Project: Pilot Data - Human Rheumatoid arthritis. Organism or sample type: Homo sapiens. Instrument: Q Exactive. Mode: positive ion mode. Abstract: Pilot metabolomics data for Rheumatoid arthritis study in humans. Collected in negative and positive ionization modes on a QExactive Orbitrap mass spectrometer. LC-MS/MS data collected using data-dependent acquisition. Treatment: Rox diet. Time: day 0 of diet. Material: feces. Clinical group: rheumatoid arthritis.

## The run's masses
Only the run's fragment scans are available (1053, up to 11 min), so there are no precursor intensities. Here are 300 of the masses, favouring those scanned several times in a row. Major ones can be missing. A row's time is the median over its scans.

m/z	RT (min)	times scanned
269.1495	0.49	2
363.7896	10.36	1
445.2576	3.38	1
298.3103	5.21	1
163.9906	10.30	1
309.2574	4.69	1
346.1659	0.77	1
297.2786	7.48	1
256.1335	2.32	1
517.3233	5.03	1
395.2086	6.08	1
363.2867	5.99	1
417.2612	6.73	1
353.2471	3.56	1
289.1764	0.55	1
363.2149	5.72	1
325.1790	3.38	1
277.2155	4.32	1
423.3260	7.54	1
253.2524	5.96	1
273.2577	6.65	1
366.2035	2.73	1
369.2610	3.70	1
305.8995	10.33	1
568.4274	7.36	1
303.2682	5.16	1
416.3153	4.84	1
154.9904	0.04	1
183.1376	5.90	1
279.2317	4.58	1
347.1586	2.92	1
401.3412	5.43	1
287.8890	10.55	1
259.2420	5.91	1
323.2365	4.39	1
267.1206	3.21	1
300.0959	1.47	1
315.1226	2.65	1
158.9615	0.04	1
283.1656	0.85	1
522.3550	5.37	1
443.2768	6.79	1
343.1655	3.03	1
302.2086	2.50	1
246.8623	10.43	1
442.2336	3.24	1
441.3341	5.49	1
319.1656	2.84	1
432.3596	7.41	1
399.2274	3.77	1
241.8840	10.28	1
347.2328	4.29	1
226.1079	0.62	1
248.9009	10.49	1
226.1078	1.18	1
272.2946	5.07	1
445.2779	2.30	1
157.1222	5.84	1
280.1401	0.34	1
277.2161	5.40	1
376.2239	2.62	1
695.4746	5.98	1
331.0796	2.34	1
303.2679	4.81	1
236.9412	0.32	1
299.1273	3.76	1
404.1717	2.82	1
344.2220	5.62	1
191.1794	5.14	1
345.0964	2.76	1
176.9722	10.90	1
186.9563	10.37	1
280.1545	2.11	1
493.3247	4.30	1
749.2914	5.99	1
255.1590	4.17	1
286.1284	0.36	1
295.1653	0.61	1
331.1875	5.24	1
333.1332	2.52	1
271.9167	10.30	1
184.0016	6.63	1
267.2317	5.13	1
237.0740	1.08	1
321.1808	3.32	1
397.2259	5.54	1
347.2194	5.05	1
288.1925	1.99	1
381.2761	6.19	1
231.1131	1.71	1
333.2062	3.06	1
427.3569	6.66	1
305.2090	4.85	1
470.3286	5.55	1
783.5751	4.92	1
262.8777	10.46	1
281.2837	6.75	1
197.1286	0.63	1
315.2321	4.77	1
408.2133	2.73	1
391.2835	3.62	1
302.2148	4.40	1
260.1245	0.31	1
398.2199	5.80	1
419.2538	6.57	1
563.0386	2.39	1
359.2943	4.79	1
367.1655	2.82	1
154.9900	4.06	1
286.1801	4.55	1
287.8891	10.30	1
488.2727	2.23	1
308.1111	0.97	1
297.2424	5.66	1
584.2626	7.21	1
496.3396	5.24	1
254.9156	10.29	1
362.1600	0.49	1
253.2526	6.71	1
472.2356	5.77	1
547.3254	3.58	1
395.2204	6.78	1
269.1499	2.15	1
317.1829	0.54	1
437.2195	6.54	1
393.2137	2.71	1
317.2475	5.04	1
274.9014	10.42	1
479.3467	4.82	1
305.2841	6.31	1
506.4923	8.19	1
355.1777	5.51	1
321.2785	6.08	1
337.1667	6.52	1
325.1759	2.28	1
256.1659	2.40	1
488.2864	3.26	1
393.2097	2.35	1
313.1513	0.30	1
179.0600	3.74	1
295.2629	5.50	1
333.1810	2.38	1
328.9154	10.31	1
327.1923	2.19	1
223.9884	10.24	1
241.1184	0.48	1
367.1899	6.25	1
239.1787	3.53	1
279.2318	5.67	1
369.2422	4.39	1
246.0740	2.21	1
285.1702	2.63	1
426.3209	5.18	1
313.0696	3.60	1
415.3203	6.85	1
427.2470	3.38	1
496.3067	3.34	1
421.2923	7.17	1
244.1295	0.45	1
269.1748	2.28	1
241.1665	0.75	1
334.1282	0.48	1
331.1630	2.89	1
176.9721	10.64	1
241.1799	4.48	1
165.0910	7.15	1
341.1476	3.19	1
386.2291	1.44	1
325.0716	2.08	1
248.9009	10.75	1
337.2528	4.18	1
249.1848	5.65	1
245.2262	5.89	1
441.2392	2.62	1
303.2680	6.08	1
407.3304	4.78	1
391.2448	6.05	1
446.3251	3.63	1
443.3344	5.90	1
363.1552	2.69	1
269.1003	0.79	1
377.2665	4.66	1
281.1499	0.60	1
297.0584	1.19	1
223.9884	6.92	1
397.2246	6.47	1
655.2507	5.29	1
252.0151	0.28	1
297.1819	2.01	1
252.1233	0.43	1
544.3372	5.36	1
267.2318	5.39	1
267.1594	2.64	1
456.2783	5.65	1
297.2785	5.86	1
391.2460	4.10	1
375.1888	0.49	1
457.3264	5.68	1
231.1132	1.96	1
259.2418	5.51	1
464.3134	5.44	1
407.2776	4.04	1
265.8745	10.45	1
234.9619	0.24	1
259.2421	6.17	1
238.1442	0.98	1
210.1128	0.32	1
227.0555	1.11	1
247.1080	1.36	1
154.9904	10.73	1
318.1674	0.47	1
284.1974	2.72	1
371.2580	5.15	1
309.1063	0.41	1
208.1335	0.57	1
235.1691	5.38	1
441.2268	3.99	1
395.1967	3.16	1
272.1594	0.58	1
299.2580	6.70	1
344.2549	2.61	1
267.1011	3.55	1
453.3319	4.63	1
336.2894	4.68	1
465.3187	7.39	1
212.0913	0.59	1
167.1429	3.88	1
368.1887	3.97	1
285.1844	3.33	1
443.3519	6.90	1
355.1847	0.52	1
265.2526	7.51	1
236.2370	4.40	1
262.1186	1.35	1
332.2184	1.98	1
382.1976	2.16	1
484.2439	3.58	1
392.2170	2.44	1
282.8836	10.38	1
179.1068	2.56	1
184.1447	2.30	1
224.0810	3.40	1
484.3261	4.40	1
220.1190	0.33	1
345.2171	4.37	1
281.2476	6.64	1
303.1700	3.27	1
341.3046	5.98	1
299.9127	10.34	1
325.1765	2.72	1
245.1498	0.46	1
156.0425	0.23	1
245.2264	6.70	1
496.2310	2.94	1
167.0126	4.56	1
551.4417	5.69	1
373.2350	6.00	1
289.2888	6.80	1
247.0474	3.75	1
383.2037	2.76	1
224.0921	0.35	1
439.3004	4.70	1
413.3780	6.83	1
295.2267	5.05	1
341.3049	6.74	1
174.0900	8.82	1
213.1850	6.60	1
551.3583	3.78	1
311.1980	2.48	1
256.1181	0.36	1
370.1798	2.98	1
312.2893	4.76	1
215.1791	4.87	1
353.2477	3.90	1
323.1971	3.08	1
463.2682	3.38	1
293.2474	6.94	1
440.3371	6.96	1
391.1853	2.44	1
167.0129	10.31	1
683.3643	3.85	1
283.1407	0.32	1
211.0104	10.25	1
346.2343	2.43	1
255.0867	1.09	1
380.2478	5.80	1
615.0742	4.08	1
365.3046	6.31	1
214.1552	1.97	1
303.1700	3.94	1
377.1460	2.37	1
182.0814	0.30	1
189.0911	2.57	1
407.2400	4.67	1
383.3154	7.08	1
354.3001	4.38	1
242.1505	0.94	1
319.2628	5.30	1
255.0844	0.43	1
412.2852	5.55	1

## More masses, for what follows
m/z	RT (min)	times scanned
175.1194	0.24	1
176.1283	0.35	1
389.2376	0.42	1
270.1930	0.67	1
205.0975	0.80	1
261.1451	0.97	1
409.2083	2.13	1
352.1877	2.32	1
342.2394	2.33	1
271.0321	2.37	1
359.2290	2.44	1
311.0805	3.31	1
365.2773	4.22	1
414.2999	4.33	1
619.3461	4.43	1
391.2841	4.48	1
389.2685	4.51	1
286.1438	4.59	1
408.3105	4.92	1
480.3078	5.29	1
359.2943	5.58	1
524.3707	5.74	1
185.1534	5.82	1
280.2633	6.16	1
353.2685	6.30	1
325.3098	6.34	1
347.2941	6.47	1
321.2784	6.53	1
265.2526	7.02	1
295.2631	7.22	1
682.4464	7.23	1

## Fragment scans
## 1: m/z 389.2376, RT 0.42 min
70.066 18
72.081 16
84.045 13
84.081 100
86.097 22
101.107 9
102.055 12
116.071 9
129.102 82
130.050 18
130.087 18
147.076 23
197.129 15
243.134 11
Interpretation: [M+H]+ of C17H32N4O6; a weak lead is glutamylleucyllysine, CC(C)CC(NC(=O)C(N)CCC(=O)O)C(=O)NC(CCCCN)C(=O)O or something close to it. Class: Polypeptides.
Possible structures for C17H32N4O6 [M+H]+ (probability): 0.21 glutamylleucyllysine, CC(C)CC(NC(=O)C(N)CCC(=O)O)C(=O)NC(CCCCN)C(=O)O; 0.09 leucylglutamyllysine, CC(C)CC(N)C(=O)NC(CCC(=O)O)C(=O)NC(CCCCN)C(=O)O; 0.06 glutamylisoleucyllysine, CCC(C)C(NC(=O)C(N)CCC(=O)O)C(=O)NC(CCCCN)C(=O)O; 0.04 IEK, CCC(C)C(N)C(=O)NC(CCC(=O)O)C(=O)NC(CCCCN)C(=O)O; 0.60 not listed
Annotated peaks: 70.066 C4H8N+; 72.081 C4H10N+; 84.045 C4H6NO+; 84.081 C5H10N+; 86.097 C5H12N+; 101.107 C5H13N2+; 102.055 C4H8NO2+; 116.071 C5H10NO2+; 129.102 C6H13N2O+; 130.050 C5H8NO3+; 130.087 C6H12NO2+; 147.076 C5H11N2O3+; 197.129 C10H17N2O2+; 243.134 C11H19N2O4+

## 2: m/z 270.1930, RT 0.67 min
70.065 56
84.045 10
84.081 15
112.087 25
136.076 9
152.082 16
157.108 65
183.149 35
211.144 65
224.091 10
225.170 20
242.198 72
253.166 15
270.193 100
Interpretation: [M+H]+ of C12H23N5O2; a weak lead is cyclo(L-Leu-Arg), CC(C)CC1NC(=O)C(CCCNC(=N)N)NC1=O or something close to it. Class: Carboxylic acids and derivatives.
Annotated peaks: 70.065 C4H8N+; 84.045 C4H6NO+; 84.081 C5H10N+; 112.087 C5H10N3+; 136.076 C8H10NO+; 152.082 C7H10N3O+; 157.108 C6H13N4O+; 183.149 C10H19N2O+ (C2H5N3O lost); 211.144 C11H19N2O2+ (CH5N3 lost); 225.170 C11H21N4O+ (CH3NO lost); 242.198 C11H24N5O+ (CO lost); 253.166 C12H21N4O2+ (NH3 lost); 270.193 C12H24N5O2+ (precursor)

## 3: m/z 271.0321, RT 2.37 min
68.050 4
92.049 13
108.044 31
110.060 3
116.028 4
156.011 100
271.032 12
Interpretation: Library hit: sulfamethizole; C9H10N4O2S2; [M+H]+; Cc1nnc(NS(=O)(=O)c2ccc(N)cc2)s1. Class: Benzenoids / Benzene and substituted derivatives.
Annotated peaks: 92.049 C6H6N+ (*c1ccc(N)cc1); 108.044 C6H6NO+; 110.060 C6H8NO+; 116.028 C3H6N3S+; 156.011 C6H6NO2S+ (*S(=O)(=O)c1ccc(N)cc1); 271.032 C9H11N4O2S2+ (precursor)

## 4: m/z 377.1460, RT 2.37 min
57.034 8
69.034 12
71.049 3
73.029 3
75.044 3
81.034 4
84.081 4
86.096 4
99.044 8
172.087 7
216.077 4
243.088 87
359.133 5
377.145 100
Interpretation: [M+H]+ of Riboflavin (C17H20N4O6); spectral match. c12cc(C)c(C)cc1nc1c(=O)[nH]c(=O)nc-1n2CC(O)C(O)C(O)CO. Class: Organoheterocyclic compounds / Pteridines and derivatives.
Annotated peaks: 57.034 C3H5O+; 69.034 C4H5O+; 71.049 C4H7O+; 73.029 C3H5O2+; 75.044 C3H7O2+; 81.034 C5H5O+; 99.044 C5H7O2+; 172.087 C10H10N3+; 216.077 C11H10N3O2+; 243.088 C12H11N4O2+ (*n1c2nc(=O)[nH]c(=O)c-2nc2cc(C)c(C)cc21); 377.145 C17H21N4O6+ (precursor)

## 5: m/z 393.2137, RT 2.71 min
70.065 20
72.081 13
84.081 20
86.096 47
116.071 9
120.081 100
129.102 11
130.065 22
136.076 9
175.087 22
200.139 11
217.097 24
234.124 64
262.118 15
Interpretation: [M+H]+ of C19H28N4O5; a weak lead is Asn-Phe-Leu, CC(C)CC(NC(=O)C(Cc1ccccc1)NC(=O)C(N)CC(N)=O)C(=O)O or something close to it. Class: Polypeptides.
Possible structures for C19H28N4O5 [M+H]+ (probability): 0.32 Asn-Phe-Leu, CC(C)CC(NC(=O)C(Cc1ccccc1)NC(=O)C(N)CC(N)=O)C(=O)O; 0.09 Asn-Phe-Ile, CCC(C)C(NC(=O)C(Cc1ccccc1)NC(=O)C(N)CC(N)=O)C(=O)O; 0.59 not listed
Annotated peaks: 70.065 C4H8N+; 72.081 C4H10N+; 84.081 C5H10N+; 86.096 C5H12N+; 116.071 C5H10NO2+; 120.081 C8H10N+; 129.102 C6H13N2O+; 130.065 C9H8N+; 136.076 C8H10NO+; 175.087 C10H11N2O+; 200.139 C9H18N3O2+; 217.097 C12H13N2O2+; 234.124 C12H16N3O2+; 262.118 C13H16N3O3+

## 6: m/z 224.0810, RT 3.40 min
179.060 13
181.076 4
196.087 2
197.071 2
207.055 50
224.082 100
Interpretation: [M+H]+ of C13H9N3O, probably phenazine-1-carboxamide, NC(=O)c1cccc2nc3ccccc3nc12. Class: Diazanaphthalenes.
Possible structures for C13H9N3O [M+H]+ (probability): 0.85 phenazine-1-carboxamide, NC(=O)c1cccc2nc3ccccc3nc12; 0.15 not listed
Annotated peaks: 179.060 C12H7N2+ (CH3NO lost); 181.076 C12H9N2+ (HNCO lost); 197.071 C12H9N2O+ (HCN lost); 207.055 C13H7N2O+ (NH3 lost); 224.082 C13H10N3O+ (precursor)

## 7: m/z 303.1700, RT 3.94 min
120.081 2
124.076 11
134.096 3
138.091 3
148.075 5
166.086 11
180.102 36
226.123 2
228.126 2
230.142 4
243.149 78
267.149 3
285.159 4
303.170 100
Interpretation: [M+H]+ of C17H22N2O3; a weak lead is CCC1=C(C)C(=O)NC1=Cc1[nH]c(C)c(CCC(=O)O)c1C or something close to it. Class: Tetrapyrroles and derivatives.
Possible structures for C17H22N2O3 [M+H]+ (probability): 0.29 CCC1=C(C)C(=O)NC1=Cc1[nH]c(C)c(CCC(=O)O)c1C; 0.05 CCC1=C(CC)C(=Cc2[nH]cc(CCC(=O)O)c2C)NC1=O; 0.04 CCC1=C(C)C(=O)NC1=Cc1cc(C)c(CCCC(=O)O)[nH]1; 0.62 not listed
Annotated peaks: 124.076 C7H10NO+; 148.075 C9H10NO+; 166.086 C9H12NO2+; 180.102 C10H14NO2+; 243.149 C15H19N2O+ (C2H4O2 lost); 285.159 C17H21N2O2+ (H2O lost); 303.170 C17H23N2O3+ (precursor)

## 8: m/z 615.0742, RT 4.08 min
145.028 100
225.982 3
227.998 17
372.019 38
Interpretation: [M+H]+ of C29H24Cl2N2O7S, probably Lifitegrast, CS(=O)(=O)c1cccc(CC(NC(=O)c2c(Cl)cc3c(c2Cl)CCN(C(=O)c2ccc4ccoc4c2)C3)C(=O)O)c1. Class: Carboxylic acids and derivatives.
Possible structures for C29H24Cl2N2O7S [M+H]+ (probability): 0.78 Lifitegrast, CS(=O)(=O)c1cccc(CC(NC(=O)c2c(Cl)cc3c(c2Cl)CCN(C(=O)c2ccc4ccoc4c2)C3)C(=O)O)c1; 0.22 not listed
Annotated peaks: 145.028 C9H5O2+ (*C(=O)c1ccc2ccoc2c1); 227.998 C10H8Cl2NO+; 372.019 C19H12Cl2NO3+ (*C(=O)c1c(Cl)cc2c(c1Cl)CCN(C(=O)c1ccc3ccoc3c1)C2)

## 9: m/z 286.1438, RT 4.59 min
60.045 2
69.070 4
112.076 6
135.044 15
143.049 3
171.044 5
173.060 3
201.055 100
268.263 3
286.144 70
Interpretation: Piperine, C17H19NO3, [M+H]+, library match (level 2). SMILES O=C(C=CC=Cc1ccc2c(c1)OCO2)N1CCCCC1. Belongs to Alkaloids and derivatives.
Annotated peaks: 112.076 C6H10NO+ (*C(=O)N1CCCCC1); 135.044 C8H7O2+; 143.049 C10H7O+; 171.044 C11H7O2+; 173.060 C11H9O2+ (*C=CC=Cc1ccc2c(c1)OCO2); 201.055 C12H9O3+ (*C(=O)C=CC=Cc1ccc2c(c1)OCO2); 286.144 C17H20NO3+ (precursor)

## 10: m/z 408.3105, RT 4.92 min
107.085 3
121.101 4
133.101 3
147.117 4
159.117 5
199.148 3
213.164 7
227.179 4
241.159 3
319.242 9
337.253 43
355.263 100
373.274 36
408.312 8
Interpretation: [M+NH4]+ of C24H38O4; a weak lead is 7alpha-hydroxy-3-oxo-5beta-cholan-24-oate, CC(CCC(=O)O)C1CCC2C3C(O)CC4CC(=O)CCC4(C)C3CCC12C or something close to it. Class: Steroids and steroid derivatives.
Annotated peaks: 159.117 C12H15+; 213.164 C16H21+; 319.242 C24H31+; 337.253 C24H33O+; 355.263 C24H35O2+ (2 H2O + NH3 lost); 373.274 C24H37O3+ (H2O + NH3 lost); 408.312 C24H42NO4+ (precursor)

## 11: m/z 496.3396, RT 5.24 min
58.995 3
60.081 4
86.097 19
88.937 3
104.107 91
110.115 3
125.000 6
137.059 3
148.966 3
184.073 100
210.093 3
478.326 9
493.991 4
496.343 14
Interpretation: lysophosphatidylcholine; LPC 16:0; C24H50NO7P; [M+H]+.
Annotated peaks: 60.081 C3H10N+; 86.097 C5H12N+; 104.107 C5H14NO+; 125.000 C2H6O4P+; 184.073 C5H15NO4P+; 496.343 C24H51NO7P+ (precursor)

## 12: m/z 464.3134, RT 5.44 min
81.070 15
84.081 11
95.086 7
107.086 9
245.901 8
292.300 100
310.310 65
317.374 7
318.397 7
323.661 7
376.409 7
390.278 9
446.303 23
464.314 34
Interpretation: [M+H]+ of LPE O-18:2, C23H46NO6P.
Annotated peaks: 81.070 C6H9+; 84.081 C5H10N+; 95.086 C7H11+; 107.086 C8H11+; 292.300 C20H38N+; 310.310 C20H40NO+; 390.278 C20H41NO4P+ (C3H6O2 lost); 446.303 C23H45NO5P+ (H2O lost); 464.314 C23H47NO6P+ (precursor)

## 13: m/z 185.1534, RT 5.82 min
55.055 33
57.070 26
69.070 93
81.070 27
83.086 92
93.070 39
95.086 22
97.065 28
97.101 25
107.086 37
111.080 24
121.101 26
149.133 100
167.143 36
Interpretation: [M+H]+ of C11H20O2; probably delta-Undecalactone, CCCCCCC1CCCC(=O)O1 or a near isomer.
Possible structures (probability): 0.24 delta-Undecalactone, CCCCCCC1CCCC(=O)O1 as [M+H]+; 0.06 11-hydroxyundecanoic acid, O=C(O)CCCCCCCCCCO as [M+H-H2O]+; 0.04 CCCCCCC1(C)CCC(=O)O1 as [M+H]+; 0.66 not listed
Annotated peaks: 55.055 C4H7+; 57.070 C4H9+; 69.070 C5H9+; 81.070 C6H9+; 83.086 C6H11+; 93.070 C7H9+; 95.086 C7H11+ (C4H10O2 lost); 97.065 C6H9O+ (C5H12O lost); 97.101 C7H13+ (C4H8O2 lost); 107.086 C8H11+; 111.080 C7H11O+ (C4H10O lost); 121.101 C9H13+; 149.133 C11H17+ (2 H2O lost); 167.143 C11H19O+ (H2O lost)

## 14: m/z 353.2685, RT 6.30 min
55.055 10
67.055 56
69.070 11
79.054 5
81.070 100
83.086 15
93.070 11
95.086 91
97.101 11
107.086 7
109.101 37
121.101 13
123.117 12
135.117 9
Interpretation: Likely the lipid MG 18:3 (C21H36O4, [M+H]+).
Annotated peaks: 55.055 C4H7+; 67.055 C5H7+; 69.070 C5H9+; 79.054 C6H7+; 81.070 C6H9+; 83.086 C6H11+; 93.070 C7H9+; 95.086 C7H11+; 97.101 C7H13+; 107.086 C8H11+; 109.101 C8H13+; 121.101 C9H13+; 123.117 C9H15+; 135.117 C10H15+

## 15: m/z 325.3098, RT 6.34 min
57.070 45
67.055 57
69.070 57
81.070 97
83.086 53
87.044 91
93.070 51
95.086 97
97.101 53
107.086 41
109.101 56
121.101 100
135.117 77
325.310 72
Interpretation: Tentatively the lipid FA 21:1 (C21H40O2, [M+H]+).
Annotated peaks: 57.070 C4H9+; 67.055 C5H7+; 69.070 C5H9+; 81.070 C6H9+; 83.086 C6H11+; 87.044 C4H7O2+; 93.070 C7H9+; 95.086 C7H11+; 97.101 C7H13+; 107.086 C8H11+; 109.101 C8H13+; 121.101 C9H13+; 135.117 C10H15+; 325.310 C21H41O2+ (precursor)

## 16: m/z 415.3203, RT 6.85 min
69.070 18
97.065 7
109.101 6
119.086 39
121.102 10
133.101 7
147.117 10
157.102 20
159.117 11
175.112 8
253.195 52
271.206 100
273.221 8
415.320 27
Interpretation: [M+H]+ of C27H42O3. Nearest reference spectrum diosgenin, CC1CCC2(OC1)OC1CC3C4CC=C5CC(O)CCC5(C)C4CCC3(C)C1C2C; the fit is partial, so an isomer is as likely. Compound class: Lipids and lipid-like molecules / Prenol lipids.
Annotated peaks: 69.070 C5H9+; 109.101 C8H13+; 121.102 C9H13+; 133.101 C10H13+; 147.117 C11H15+; 157.102 C12H13+; 159.117 C12H15+; 175.112 C12H15O+; 253.195 C19H25+; 271.206 C19H27O+; 415.320 C27H43O3+ (precursor)

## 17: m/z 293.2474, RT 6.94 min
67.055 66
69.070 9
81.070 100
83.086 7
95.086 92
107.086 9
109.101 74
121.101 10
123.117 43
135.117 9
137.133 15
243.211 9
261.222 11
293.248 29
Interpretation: Tentatively the lipid FA 18:3 methyl ester (C19H32O2, [M+H]+).
Annotated peaks: 67.055 C5H7+; 69.070 C5H9+; 81.070 C6H9+; 83.086 C6H11+; 95.086 C7H11+; 107.086 C8H11+; 109.101 C8H13+; 121.101 C9H13+; 123.117 C9H15+; 135.117 C10H15+; 137.133 C10H17+; 243.211 C18H27+; 261.222 C18H29O+ (CH4O lost); 293.248 C19H33O2+ (precursor)

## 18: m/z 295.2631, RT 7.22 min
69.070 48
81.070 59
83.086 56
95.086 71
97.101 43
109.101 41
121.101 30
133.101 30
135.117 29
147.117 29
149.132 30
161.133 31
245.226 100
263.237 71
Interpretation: Tentatively the lipid FA 18:1;O methyl ester (C19H36O3, [M+H-H2O]+).
Annotated peaks: 69.070 C5H9+; 81.070 C6H9+; 83.086 C6H11+; 95.086 C7H11+; 97.101 C7H13+; 109.101 C8H13+; 121.101 C9H13+; 133.101 C10H13+; 135.117 C10H15+; 147.117 C11H15+; 149.132 C11H17+; 161.133 C12H17+; 245.226 C18H29+; 263.237 C18H31O+ (CH4O lost)

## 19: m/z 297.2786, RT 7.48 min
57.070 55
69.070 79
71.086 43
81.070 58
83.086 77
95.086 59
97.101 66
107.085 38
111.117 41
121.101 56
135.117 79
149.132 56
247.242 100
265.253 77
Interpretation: Tentatively the lipid FA 18:1 methyl ester (C19H36O2, [M+H]+).
Annotated peaks: 57.070 C4H9+; 69.070 C5H9+; 71.086 C5H11+; 81.070 C6H9+; 83.086 C6H11+; 95.086 C7H11+; 97.101 C7H13+; 107.085 C8H11+; 111.117 C8H15+; 121.101 C9H13+; 135.117 C10H15+; 149.132 C11H17+; 247.242 C18H31+; 265.253 C18H33O+ (CH4O lost)

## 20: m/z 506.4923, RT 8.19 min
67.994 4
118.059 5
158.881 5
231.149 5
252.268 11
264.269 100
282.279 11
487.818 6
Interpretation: Fragments are those of a ceramide. Mass fits Cer 18:1;O2/15:0, C33H65NO3, as [M+H-H2O]+.
Annotated peaks: 252.268 C17H34N+; 264.269 C18H34N+; 282.279 C18H36NO+

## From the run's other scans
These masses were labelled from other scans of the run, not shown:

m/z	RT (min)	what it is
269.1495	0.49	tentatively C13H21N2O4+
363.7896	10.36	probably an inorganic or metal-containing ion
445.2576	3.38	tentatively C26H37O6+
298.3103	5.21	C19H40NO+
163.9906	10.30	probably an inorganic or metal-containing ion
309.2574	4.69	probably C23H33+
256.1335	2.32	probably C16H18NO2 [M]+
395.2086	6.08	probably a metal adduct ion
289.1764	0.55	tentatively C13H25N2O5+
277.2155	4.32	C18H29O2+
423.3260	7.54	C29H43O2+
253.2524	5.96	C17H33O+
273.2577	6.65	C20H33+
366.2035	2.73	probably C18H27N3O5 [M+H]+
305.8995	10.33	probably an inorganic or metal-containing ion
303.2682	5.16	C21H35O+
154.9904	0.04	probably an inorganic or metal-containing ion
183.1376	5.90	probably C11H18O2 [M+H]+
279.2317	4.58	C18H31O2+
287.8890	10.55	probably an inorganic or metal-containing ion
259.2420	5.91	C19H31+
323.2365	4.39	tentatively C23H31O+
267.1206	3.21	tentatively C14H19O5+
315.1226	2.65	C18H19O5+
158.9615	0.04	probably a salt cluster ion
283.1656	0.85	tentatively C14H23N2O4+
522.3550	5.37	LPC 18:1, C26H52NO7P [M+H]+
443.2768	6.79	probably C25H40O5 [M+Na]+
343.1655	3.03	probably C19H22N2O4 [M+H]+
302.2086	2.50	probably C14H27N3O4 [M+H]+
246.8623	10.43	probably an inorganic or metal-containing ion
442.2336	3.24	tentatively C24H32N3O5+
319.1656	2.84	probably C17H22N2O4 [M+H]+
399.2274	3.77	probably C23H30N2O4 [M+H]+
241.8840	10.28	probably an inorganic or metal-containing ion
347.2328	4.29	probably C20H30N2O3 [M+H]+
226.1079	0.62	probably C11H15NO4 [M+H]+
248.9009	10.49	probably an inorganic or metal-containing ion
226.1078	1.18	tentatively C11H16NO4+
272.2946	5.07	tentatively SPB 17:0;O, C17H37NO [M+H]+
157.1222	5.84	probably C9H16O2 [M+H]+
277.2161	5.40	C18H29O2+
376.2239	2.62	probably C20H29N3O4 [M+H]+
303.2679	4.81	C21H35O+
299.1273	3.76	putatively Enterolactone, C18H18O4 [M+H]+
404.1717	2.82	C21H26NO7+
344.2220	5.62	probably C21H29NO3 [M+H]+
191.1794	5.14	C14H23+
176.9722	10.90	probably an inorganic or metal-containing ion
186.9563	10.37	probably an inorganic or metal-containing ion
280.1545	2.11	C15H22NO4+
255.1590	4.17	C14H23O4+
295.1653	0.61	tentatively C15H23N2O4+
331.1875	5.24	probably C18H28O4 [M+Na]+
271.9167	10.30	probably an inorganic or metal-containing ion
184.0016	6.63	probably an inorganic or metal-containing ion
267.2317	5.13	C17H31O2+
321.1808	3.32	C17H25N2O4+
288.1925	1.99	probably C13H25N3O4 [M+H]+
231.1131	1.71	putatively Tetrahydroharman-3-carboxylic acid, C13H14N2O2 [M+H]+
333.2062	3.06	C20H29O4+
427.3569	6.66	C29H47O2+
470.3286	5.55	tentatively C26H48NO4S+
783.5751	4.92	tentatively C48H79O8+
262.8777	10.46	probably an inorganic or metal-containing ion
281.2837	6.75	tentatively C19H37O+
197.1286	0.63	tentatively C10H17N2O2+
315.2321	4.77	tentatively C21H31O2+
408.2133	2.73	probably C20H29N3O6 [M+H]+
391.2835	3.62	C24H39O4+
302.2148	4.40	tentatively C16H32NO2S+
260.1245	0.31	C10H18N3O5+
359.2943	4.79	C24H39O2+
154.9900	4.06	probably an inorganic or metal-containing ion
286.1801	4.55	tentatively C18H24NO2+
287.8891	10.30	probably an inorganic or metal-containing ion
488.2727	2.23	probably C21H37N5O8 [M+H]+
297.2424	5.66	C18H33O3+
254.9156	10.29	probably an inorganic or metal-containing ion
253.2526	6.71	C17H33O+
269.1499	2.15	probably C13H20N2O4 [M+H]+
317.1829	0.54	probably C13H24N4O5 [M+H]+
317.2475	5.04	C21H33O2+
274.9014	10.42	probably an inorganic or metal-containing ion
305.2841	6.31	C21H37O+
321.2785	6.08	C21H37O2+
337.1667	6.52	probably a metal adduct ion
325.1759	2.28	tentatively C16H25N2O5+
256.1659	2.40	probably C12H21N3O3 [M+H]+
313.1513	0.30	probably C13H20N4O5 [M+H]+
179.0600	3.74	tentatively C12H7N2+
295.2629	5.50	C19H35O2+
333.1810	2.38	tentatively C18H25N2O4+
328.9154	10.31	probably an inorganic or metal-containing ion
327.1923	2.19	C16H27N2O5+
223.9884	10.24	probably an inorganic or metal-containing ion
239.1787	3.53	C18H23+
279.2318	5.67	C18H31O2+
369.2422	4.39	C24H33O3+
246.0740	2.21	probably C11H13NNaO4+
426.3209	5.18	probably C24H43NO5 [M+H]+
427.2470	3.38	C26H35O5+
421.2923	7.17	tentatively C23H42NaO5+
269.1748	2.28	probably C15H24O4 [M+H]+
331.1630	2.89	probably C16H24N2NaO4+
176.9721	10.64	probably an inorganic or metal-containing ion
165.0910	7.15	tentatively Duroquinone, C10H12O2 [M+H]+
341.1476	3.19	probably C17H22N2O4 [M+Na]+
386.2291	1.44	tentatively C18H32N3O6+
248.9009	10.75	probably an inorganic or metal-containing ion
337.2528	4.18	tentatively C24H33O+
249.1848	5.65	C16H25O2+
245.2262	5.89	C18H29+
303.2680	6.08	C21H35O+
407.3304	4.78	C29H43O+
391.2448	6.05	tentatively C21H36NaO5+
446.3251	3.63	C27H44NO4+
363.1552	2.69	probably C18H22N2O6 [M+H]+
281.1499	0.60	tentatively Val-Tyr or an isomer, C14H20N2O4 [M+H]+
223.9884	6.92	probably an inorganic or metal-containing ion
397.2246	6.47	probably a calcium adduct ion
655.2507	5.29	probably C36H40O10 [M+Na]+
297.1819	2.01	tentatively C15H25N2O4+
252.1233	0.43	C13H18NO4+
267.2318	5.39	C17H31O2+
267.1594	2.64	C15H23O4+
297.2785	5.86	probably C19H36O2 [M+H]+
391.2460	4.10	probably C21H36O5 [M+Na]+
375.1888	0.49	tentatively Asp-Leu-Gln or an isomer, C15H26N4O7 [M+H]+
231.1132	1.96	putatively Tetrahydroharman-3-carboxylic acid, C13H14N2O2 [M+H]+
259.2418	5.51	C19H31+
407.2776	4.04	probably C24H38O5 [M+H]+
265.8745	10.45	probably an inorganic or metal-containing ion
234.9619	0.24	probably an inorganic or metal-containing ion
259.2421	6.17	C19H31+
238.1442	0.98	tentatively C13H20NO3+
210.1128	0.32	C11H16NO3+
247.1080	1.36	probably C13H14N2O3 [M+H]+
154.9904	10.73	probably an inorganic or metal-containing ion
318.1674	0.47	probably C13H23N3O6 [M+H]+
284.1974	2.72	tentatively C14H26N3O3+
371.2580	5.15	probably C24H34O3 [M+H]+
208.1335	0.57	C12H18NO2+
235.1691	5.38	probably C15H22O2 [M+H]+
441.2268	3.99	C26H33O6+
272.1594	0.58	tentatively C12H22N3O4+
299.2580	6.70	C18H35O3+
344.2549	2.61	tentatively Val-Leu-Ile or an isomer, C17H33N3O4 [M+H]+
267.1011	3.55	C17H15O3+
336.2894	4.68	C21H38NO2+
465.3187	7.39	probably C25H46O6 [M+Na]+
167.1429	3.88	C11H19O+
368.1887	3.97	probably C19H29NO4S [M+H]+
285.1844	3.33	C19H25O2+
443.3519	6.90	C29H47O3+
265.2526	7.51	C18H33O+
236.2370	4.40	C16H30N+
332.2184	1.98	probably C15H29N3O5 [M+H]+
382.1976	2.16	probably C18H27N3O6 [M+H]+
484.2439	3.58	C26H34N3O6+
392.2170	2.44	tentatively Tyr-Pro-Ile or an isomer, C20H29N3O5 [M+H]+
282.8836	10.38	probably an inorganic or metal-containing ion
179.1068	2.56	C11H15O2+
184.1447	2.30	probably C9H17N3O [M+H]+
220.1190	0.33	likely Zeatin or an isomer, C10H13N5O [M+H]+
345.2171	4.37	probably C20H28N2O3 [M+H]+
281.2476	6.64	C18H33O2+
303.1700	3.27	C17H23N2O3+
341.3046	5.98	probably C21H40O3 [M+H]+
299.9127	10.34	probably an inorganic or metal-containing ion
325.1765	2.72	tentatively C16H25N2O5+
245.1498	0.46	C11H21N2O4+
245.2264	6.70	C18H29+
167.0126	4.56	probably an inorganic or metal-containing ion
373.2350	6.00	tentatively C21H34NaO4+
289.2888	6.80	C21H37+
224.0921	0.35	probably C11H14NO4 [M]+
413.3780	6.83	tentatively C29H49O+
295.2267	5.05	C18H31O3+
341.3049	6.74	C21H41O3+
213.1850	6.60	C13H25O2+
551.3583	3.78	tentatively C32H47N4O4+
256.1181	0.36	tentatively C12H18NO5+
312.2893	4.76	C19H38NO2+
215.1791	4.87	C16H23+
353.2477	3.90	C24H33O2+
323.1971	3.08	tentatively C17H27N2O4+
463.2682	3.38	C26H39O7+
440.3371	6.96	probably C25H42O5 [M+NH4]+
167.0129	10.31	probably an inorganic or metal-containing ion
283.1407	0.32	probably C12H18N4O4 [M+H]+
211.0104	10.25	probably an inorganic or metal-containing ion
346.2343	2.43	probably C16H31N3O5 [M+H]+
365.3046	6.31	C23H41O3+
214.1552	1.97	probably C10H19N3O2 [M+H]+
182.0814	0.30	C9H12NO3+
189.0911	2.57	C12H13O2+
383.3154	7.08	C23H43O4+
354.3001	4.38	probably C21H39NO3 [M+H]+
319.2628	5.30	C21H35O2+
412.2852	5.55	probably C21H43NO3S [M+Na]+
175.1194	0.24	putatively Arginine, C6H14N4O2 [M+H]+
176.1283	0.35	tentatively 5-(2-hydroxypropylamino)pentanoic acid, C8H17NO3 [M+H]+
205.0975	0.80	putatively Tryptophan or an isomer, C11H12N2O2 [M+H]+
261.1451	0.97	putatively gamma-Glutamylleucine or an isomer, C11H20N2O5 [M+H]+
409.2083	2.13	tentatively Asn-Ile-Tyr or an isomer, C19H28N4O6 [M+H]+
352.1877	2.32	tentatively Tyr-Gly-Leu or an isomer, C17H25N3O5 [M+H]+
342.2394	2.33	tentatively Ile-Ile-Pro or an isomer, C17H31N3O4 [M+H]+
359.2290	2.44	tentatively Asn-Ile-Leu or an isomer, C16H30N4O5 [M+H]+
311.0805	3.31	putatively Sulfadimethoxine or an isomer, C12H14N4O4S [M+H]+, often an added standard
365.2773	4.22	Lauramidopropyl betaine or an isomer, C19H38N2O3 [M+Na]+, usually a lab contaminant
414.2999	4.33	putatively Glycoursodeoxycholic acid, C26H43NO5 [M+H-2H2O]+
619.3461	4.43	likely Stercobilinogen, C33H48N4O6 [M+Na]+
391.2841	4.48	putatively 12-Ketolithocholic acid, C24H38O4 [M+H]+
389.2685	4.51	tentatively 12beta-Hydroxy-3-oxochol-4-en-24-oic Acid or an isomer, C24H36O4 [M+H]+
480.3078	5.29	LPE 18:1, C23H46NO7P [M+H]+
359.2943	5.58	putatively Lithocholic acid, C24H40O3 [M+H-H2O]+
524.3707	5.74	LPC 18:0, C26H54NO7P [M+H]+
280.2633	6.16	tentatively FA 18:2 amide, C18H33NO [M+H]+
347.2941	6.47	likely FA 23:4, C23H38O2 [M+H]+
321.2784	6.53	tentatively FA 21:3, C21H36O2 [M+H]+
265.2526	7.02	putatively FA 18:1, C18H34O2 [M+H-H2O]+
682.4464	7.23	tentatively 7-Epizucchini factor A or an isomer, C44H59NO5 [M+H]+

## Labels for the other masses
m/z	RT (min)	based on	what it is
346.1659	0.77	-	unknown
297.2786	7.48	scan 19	tentatively FA 18:1 methyl ester, C19H36O2 [M+H]+
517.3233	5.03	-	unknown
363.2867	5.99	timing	probably [M+Na]+ of the molecule that gives 341.3046 (C21H40O3)
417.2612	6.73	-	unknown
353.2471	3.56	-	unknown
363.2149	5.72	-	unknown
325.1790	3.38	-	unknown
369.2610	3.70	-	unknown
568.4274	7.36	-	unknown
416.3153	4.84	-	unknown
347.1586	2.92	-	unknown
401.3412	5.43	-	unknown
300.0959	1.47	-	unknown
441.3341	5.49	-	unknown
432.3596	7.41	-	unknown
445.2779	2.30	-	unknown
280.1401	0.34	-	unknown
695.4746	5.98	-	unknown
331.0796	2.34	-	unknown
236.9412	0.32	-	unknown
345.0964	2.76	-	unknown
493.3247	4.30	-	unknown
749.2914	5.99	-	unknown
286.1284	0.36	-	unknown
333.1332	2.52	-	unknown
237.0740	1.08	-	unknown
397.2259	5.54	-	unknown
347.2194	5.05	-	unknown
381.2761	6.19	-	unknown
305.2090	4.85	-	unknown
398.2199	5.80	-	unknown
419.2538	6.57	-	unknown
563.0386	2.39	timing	probably [2M+Na]+ of the molecule that gives 271.0321 (putatively sulfamethizole), often an added standard
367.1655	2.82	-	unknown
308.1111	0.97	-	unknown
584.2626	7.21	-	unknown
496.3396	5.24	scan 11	LPC 16:0, C24H50NO7P [M+H]+
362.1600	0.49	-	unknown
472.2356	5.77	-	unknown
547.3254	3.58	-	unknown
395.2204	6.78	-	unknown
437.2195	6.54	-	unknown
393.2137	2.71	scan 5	tentatively Asn-Phe-Leu or an isomer, C19H28N4O5 [M+H]+
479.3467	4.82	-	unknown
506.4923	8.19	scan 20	Cer 18:1;O2/15:0, C33H65NO3 [M+H-H2O]+
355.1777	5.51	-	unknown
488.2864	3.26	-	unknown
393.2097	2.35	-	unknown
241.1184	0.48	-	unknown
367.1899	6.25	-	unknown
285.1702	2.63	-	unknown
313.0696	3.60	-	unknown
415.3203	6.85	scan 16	tentatively diosgenin or an isomer, C27H42O3 [M+H]+
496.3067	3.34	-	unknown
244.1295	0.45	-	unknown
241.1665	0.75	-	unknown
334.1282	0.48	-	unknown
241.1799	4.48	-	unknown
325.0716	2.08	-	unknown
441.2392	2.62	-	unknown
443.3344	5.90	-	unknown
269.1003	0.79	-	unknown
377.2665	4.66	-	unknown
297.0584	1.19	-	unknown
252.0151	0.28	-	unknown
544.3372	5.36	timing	probably [M+Na]+ of the molecule that gives 522.3550 (LPC 18:1)
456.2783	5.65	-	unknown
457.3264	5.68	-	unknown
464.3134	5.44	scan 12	LPE O-18:2, C23H46NO6P [M+H]+
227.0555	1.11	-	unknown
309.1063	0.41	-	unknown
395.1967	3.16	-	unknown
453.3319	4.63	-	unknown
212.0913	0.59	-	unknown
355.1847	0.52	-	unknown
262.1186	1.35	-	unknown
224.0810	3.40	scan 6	likely phenazine-1-carboxamide, C13H9N3O [M+H]+
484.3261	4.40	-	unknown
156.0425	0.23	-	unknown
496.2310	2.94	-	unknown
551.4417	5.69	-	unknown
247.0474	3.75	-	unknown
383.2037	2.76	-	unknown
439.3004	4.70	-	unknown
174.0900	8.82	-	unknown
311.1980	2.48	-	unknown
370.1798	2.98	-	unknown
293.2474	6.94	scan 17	tentatively FA 18:3 methyl ester, C19H32O2 [M+H]+
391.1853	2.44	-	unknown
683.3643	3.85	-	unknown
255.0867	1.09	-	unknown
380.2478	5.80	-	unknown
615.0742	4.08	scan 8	likely Lifitegrast, C29H24Cl2N2O7S [M+H]+
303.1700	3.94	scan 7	tentatively CCC1=C(C)C(=O)NC1=Cc1[nH]c(C)c(CCC(=O)O)c1C or an isomer, C17H22N2O3 [M+H]+
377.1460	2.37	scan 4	putatively Riboflavin, C17H20N4O6 [M+H]+
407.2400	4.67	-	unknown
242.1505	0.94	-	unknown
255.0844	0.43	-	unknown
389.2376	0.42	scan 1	tentatively glutamylleucyllysine or an isomer, C17H32N4O6 [M+H]+
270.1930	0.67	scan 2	tentatively cyclo(L-Leu-Arg) or an isomer, C12H23N5O2 [M+H]+
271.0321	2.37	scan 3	putatively sulfamethizole, C9H10N4O2S2 [M+H]+, often an added standard
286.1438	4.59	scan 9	putatively Piperine, C17H19NO3 [M+H]+
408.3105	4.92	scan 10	tentatively 7alpha-hydroxy-3-oxo-5beta-cholan-24-oate or an isomer, C24H38O4 [M+NH4]+
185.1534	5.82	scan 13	likely delta-Undecalactone or an isomer, C11H20O2 [M+H]+
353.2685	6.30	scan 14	likely MG 18:3, C21H36O4 [M+H]+
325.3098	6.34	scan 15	tentatively FA 21:1, C21H40O2 [M+H]+
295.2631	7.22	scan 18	tentatively FA 18:1;O methyl ester, C19H36O3 [M+H-H2O]+

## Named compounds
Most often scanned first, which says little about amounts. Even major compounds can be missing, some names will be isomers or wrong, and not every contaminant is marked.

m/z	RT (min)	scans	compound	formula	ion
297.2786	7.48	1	tentatively FA 18:1 methyl ester	C19H36O2	[M+H]+
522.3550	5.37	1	LPC 18:1	C26H52NO7P	[M+H]+
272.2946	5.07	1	tentatively SPB 17:0;O	C17H37NO	[M+H]+
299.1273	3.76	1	putatively Enterolactone	C18H18O4	[M+H]+
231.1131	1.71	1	putatively Tetrahydroharman-3-carboxylic acid	C13H14N2O2	[M+H]+
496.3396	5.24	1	LPC 16:0	C24H50NO7P	[M+H]+
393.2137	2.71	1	tentatively Asn-Phe-Leu or an isomer	C19H28N4O5	[M+H]+
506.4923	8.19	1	Cer 18:1;O2/15:0	C33H65NO3	[M+H-H2O]+
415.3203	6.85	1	tentatively diosgenin or an isomer	C27H42O3	[M+H]+
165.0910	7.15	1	tentatively Duroquinone	C10H12O2	[M+H]+
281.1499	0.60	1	tentatively Val-Tyr or an isomer	C14H20N2O4	[M+H]+
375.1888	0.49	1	tentatively Asp-Leu-Gln or an isomer	C15H26N4O7	[M+H]+
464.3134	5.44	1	LPE O-18:2	C23H46NO6P	[M+H]+
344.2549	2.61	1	tentatively Val-Leu-Ile or an isomer	C17H33N3O4	[M+H]+
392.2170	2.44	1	tentatively Tyr-Pro-Ile or an isomer	C20H29N3O5	[M+H]+
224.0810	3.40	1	likely phenazine-1-carboxamide	C13H9N3O	[M+H]+
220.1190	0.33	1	likely Zeatin or an isomer	C10H13N5O	[M+H]+
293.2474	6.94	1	tentatively FA 18:3 methyl ester	C19H32O2	[M+H]+
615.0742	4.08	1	likely Lifitegrast	C29H24Cl2N2O7S	[M+H]+
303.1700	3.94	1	tentatively CCC1=C(C)C(=O)NC1=Cc1[nH]c(C)c(CCC(=O)O)c1C or an isomer	C17H22N2O3	[M+H]+
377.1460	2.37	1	putatively Riboflavin	C17H20N4O6	[M+H]+
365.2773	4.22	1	Lauramidopropyl betaine or an isomer, usually a lab contaminant	C19H38N2O3	[M+Na]+
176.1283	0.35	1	tentatively 5-(2-hydroxypropylamino)pentanoic acid	C8H17NO3	[M+H]+
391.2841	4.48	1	putatively 12-Ketolithocholic acid	C24H38O4	[M+H]+
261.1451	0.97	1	putatively gamma-Glutamylleucine or an isomer	C11H20N2O5	[M+H]+
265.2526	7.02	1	putatively FA 18:1	C18H34O2	[M+H-H2O]+
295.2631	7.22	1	tentatively FA 18:1;O methyl ester	C19H36O3	[M+H-H2O]+
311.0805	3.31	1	putatively Sulfadimethoxine or an isomer, often an added standard	C12H14N4O4S	[M+H]+
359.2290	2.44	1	tentatively Asn-Ile-Leu or an isomer	C16H30N4O5	[M+H]+
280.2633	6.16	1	tentatively FA 18:2 amide	C18H33NO	[M+H]+
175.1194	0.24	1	putatively Arginine	C6H14N4O2	[M+H]+
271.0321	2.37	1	putatively sulfamethizole, often an added standard	C9H10N4O2S2	[M+H]+
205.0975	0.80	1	putatively Tryptophan or an isomer	C11H12N2O2	[M+H]+
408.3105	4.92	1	tentatively 7alpha-hydroxy-3-oxo-5beta-cholan-24-oate or an isomer	C24H38O4	[M+NH4]+
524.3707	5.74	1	LPC 18:0	C26H54NO7P	[M+H]+
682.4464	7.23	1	tentatively 7-Epizucchini factor A or an isomer	C44H59NO5	[M+H]+
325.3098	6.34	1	tentatively FA 21:1	C21H40O2	[M+H]+
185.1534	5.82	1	likely delta-Undecalactone or an isomer	C11H20O2	[M+H]+
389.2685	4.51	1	tentatively 12beta-Hydroxy-3-oxochol-4-en-24-oic Acid or an isomer	C24H36O4	[M+H]+
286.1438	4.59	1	putatively Piperine	C17H19NO3	[M+H]+
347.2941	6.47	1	likely FA 23:4	C23H38O2	[M+H]+
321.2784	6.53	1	tentatively FA 21:3	C21H36O2	[M+H]+
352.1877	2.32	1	tentatively Tyr-Gly-Leu or an isomer	C17H25N3O5	[M+H]+
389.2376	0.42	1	tentatively glutamylleucyllysine or an isomer	C17H32N4O6	[M+H]+
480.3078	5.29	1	LPE 18:1	C23H46NO7P	[M+H]+
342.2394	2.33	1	tentatively Ile-Ile-Pro or an isomer	C17H31N3O4	[M+H]+
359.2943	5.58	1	putatively Lithocholic acid	C24H40O3	[M+H-H2O]+
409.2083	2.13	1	tentatively Asn-Ile-Tyr or an isomer	C19H28N4O6	[M+H]+
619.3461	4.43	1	likely Stercobilinogen	C33H48N4O6	[M+Na]+
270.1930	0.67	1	tentatively cyclo(L-Leu-Arg) or an isomer	C12H23N5O2	[M+H]+
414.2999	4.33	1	putatively Glycoursodeoxycholic acid	C26H43NO5	[M+H-2H2O]+
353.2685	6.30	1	likely MG 18:3	C21H36O4	[M+H]+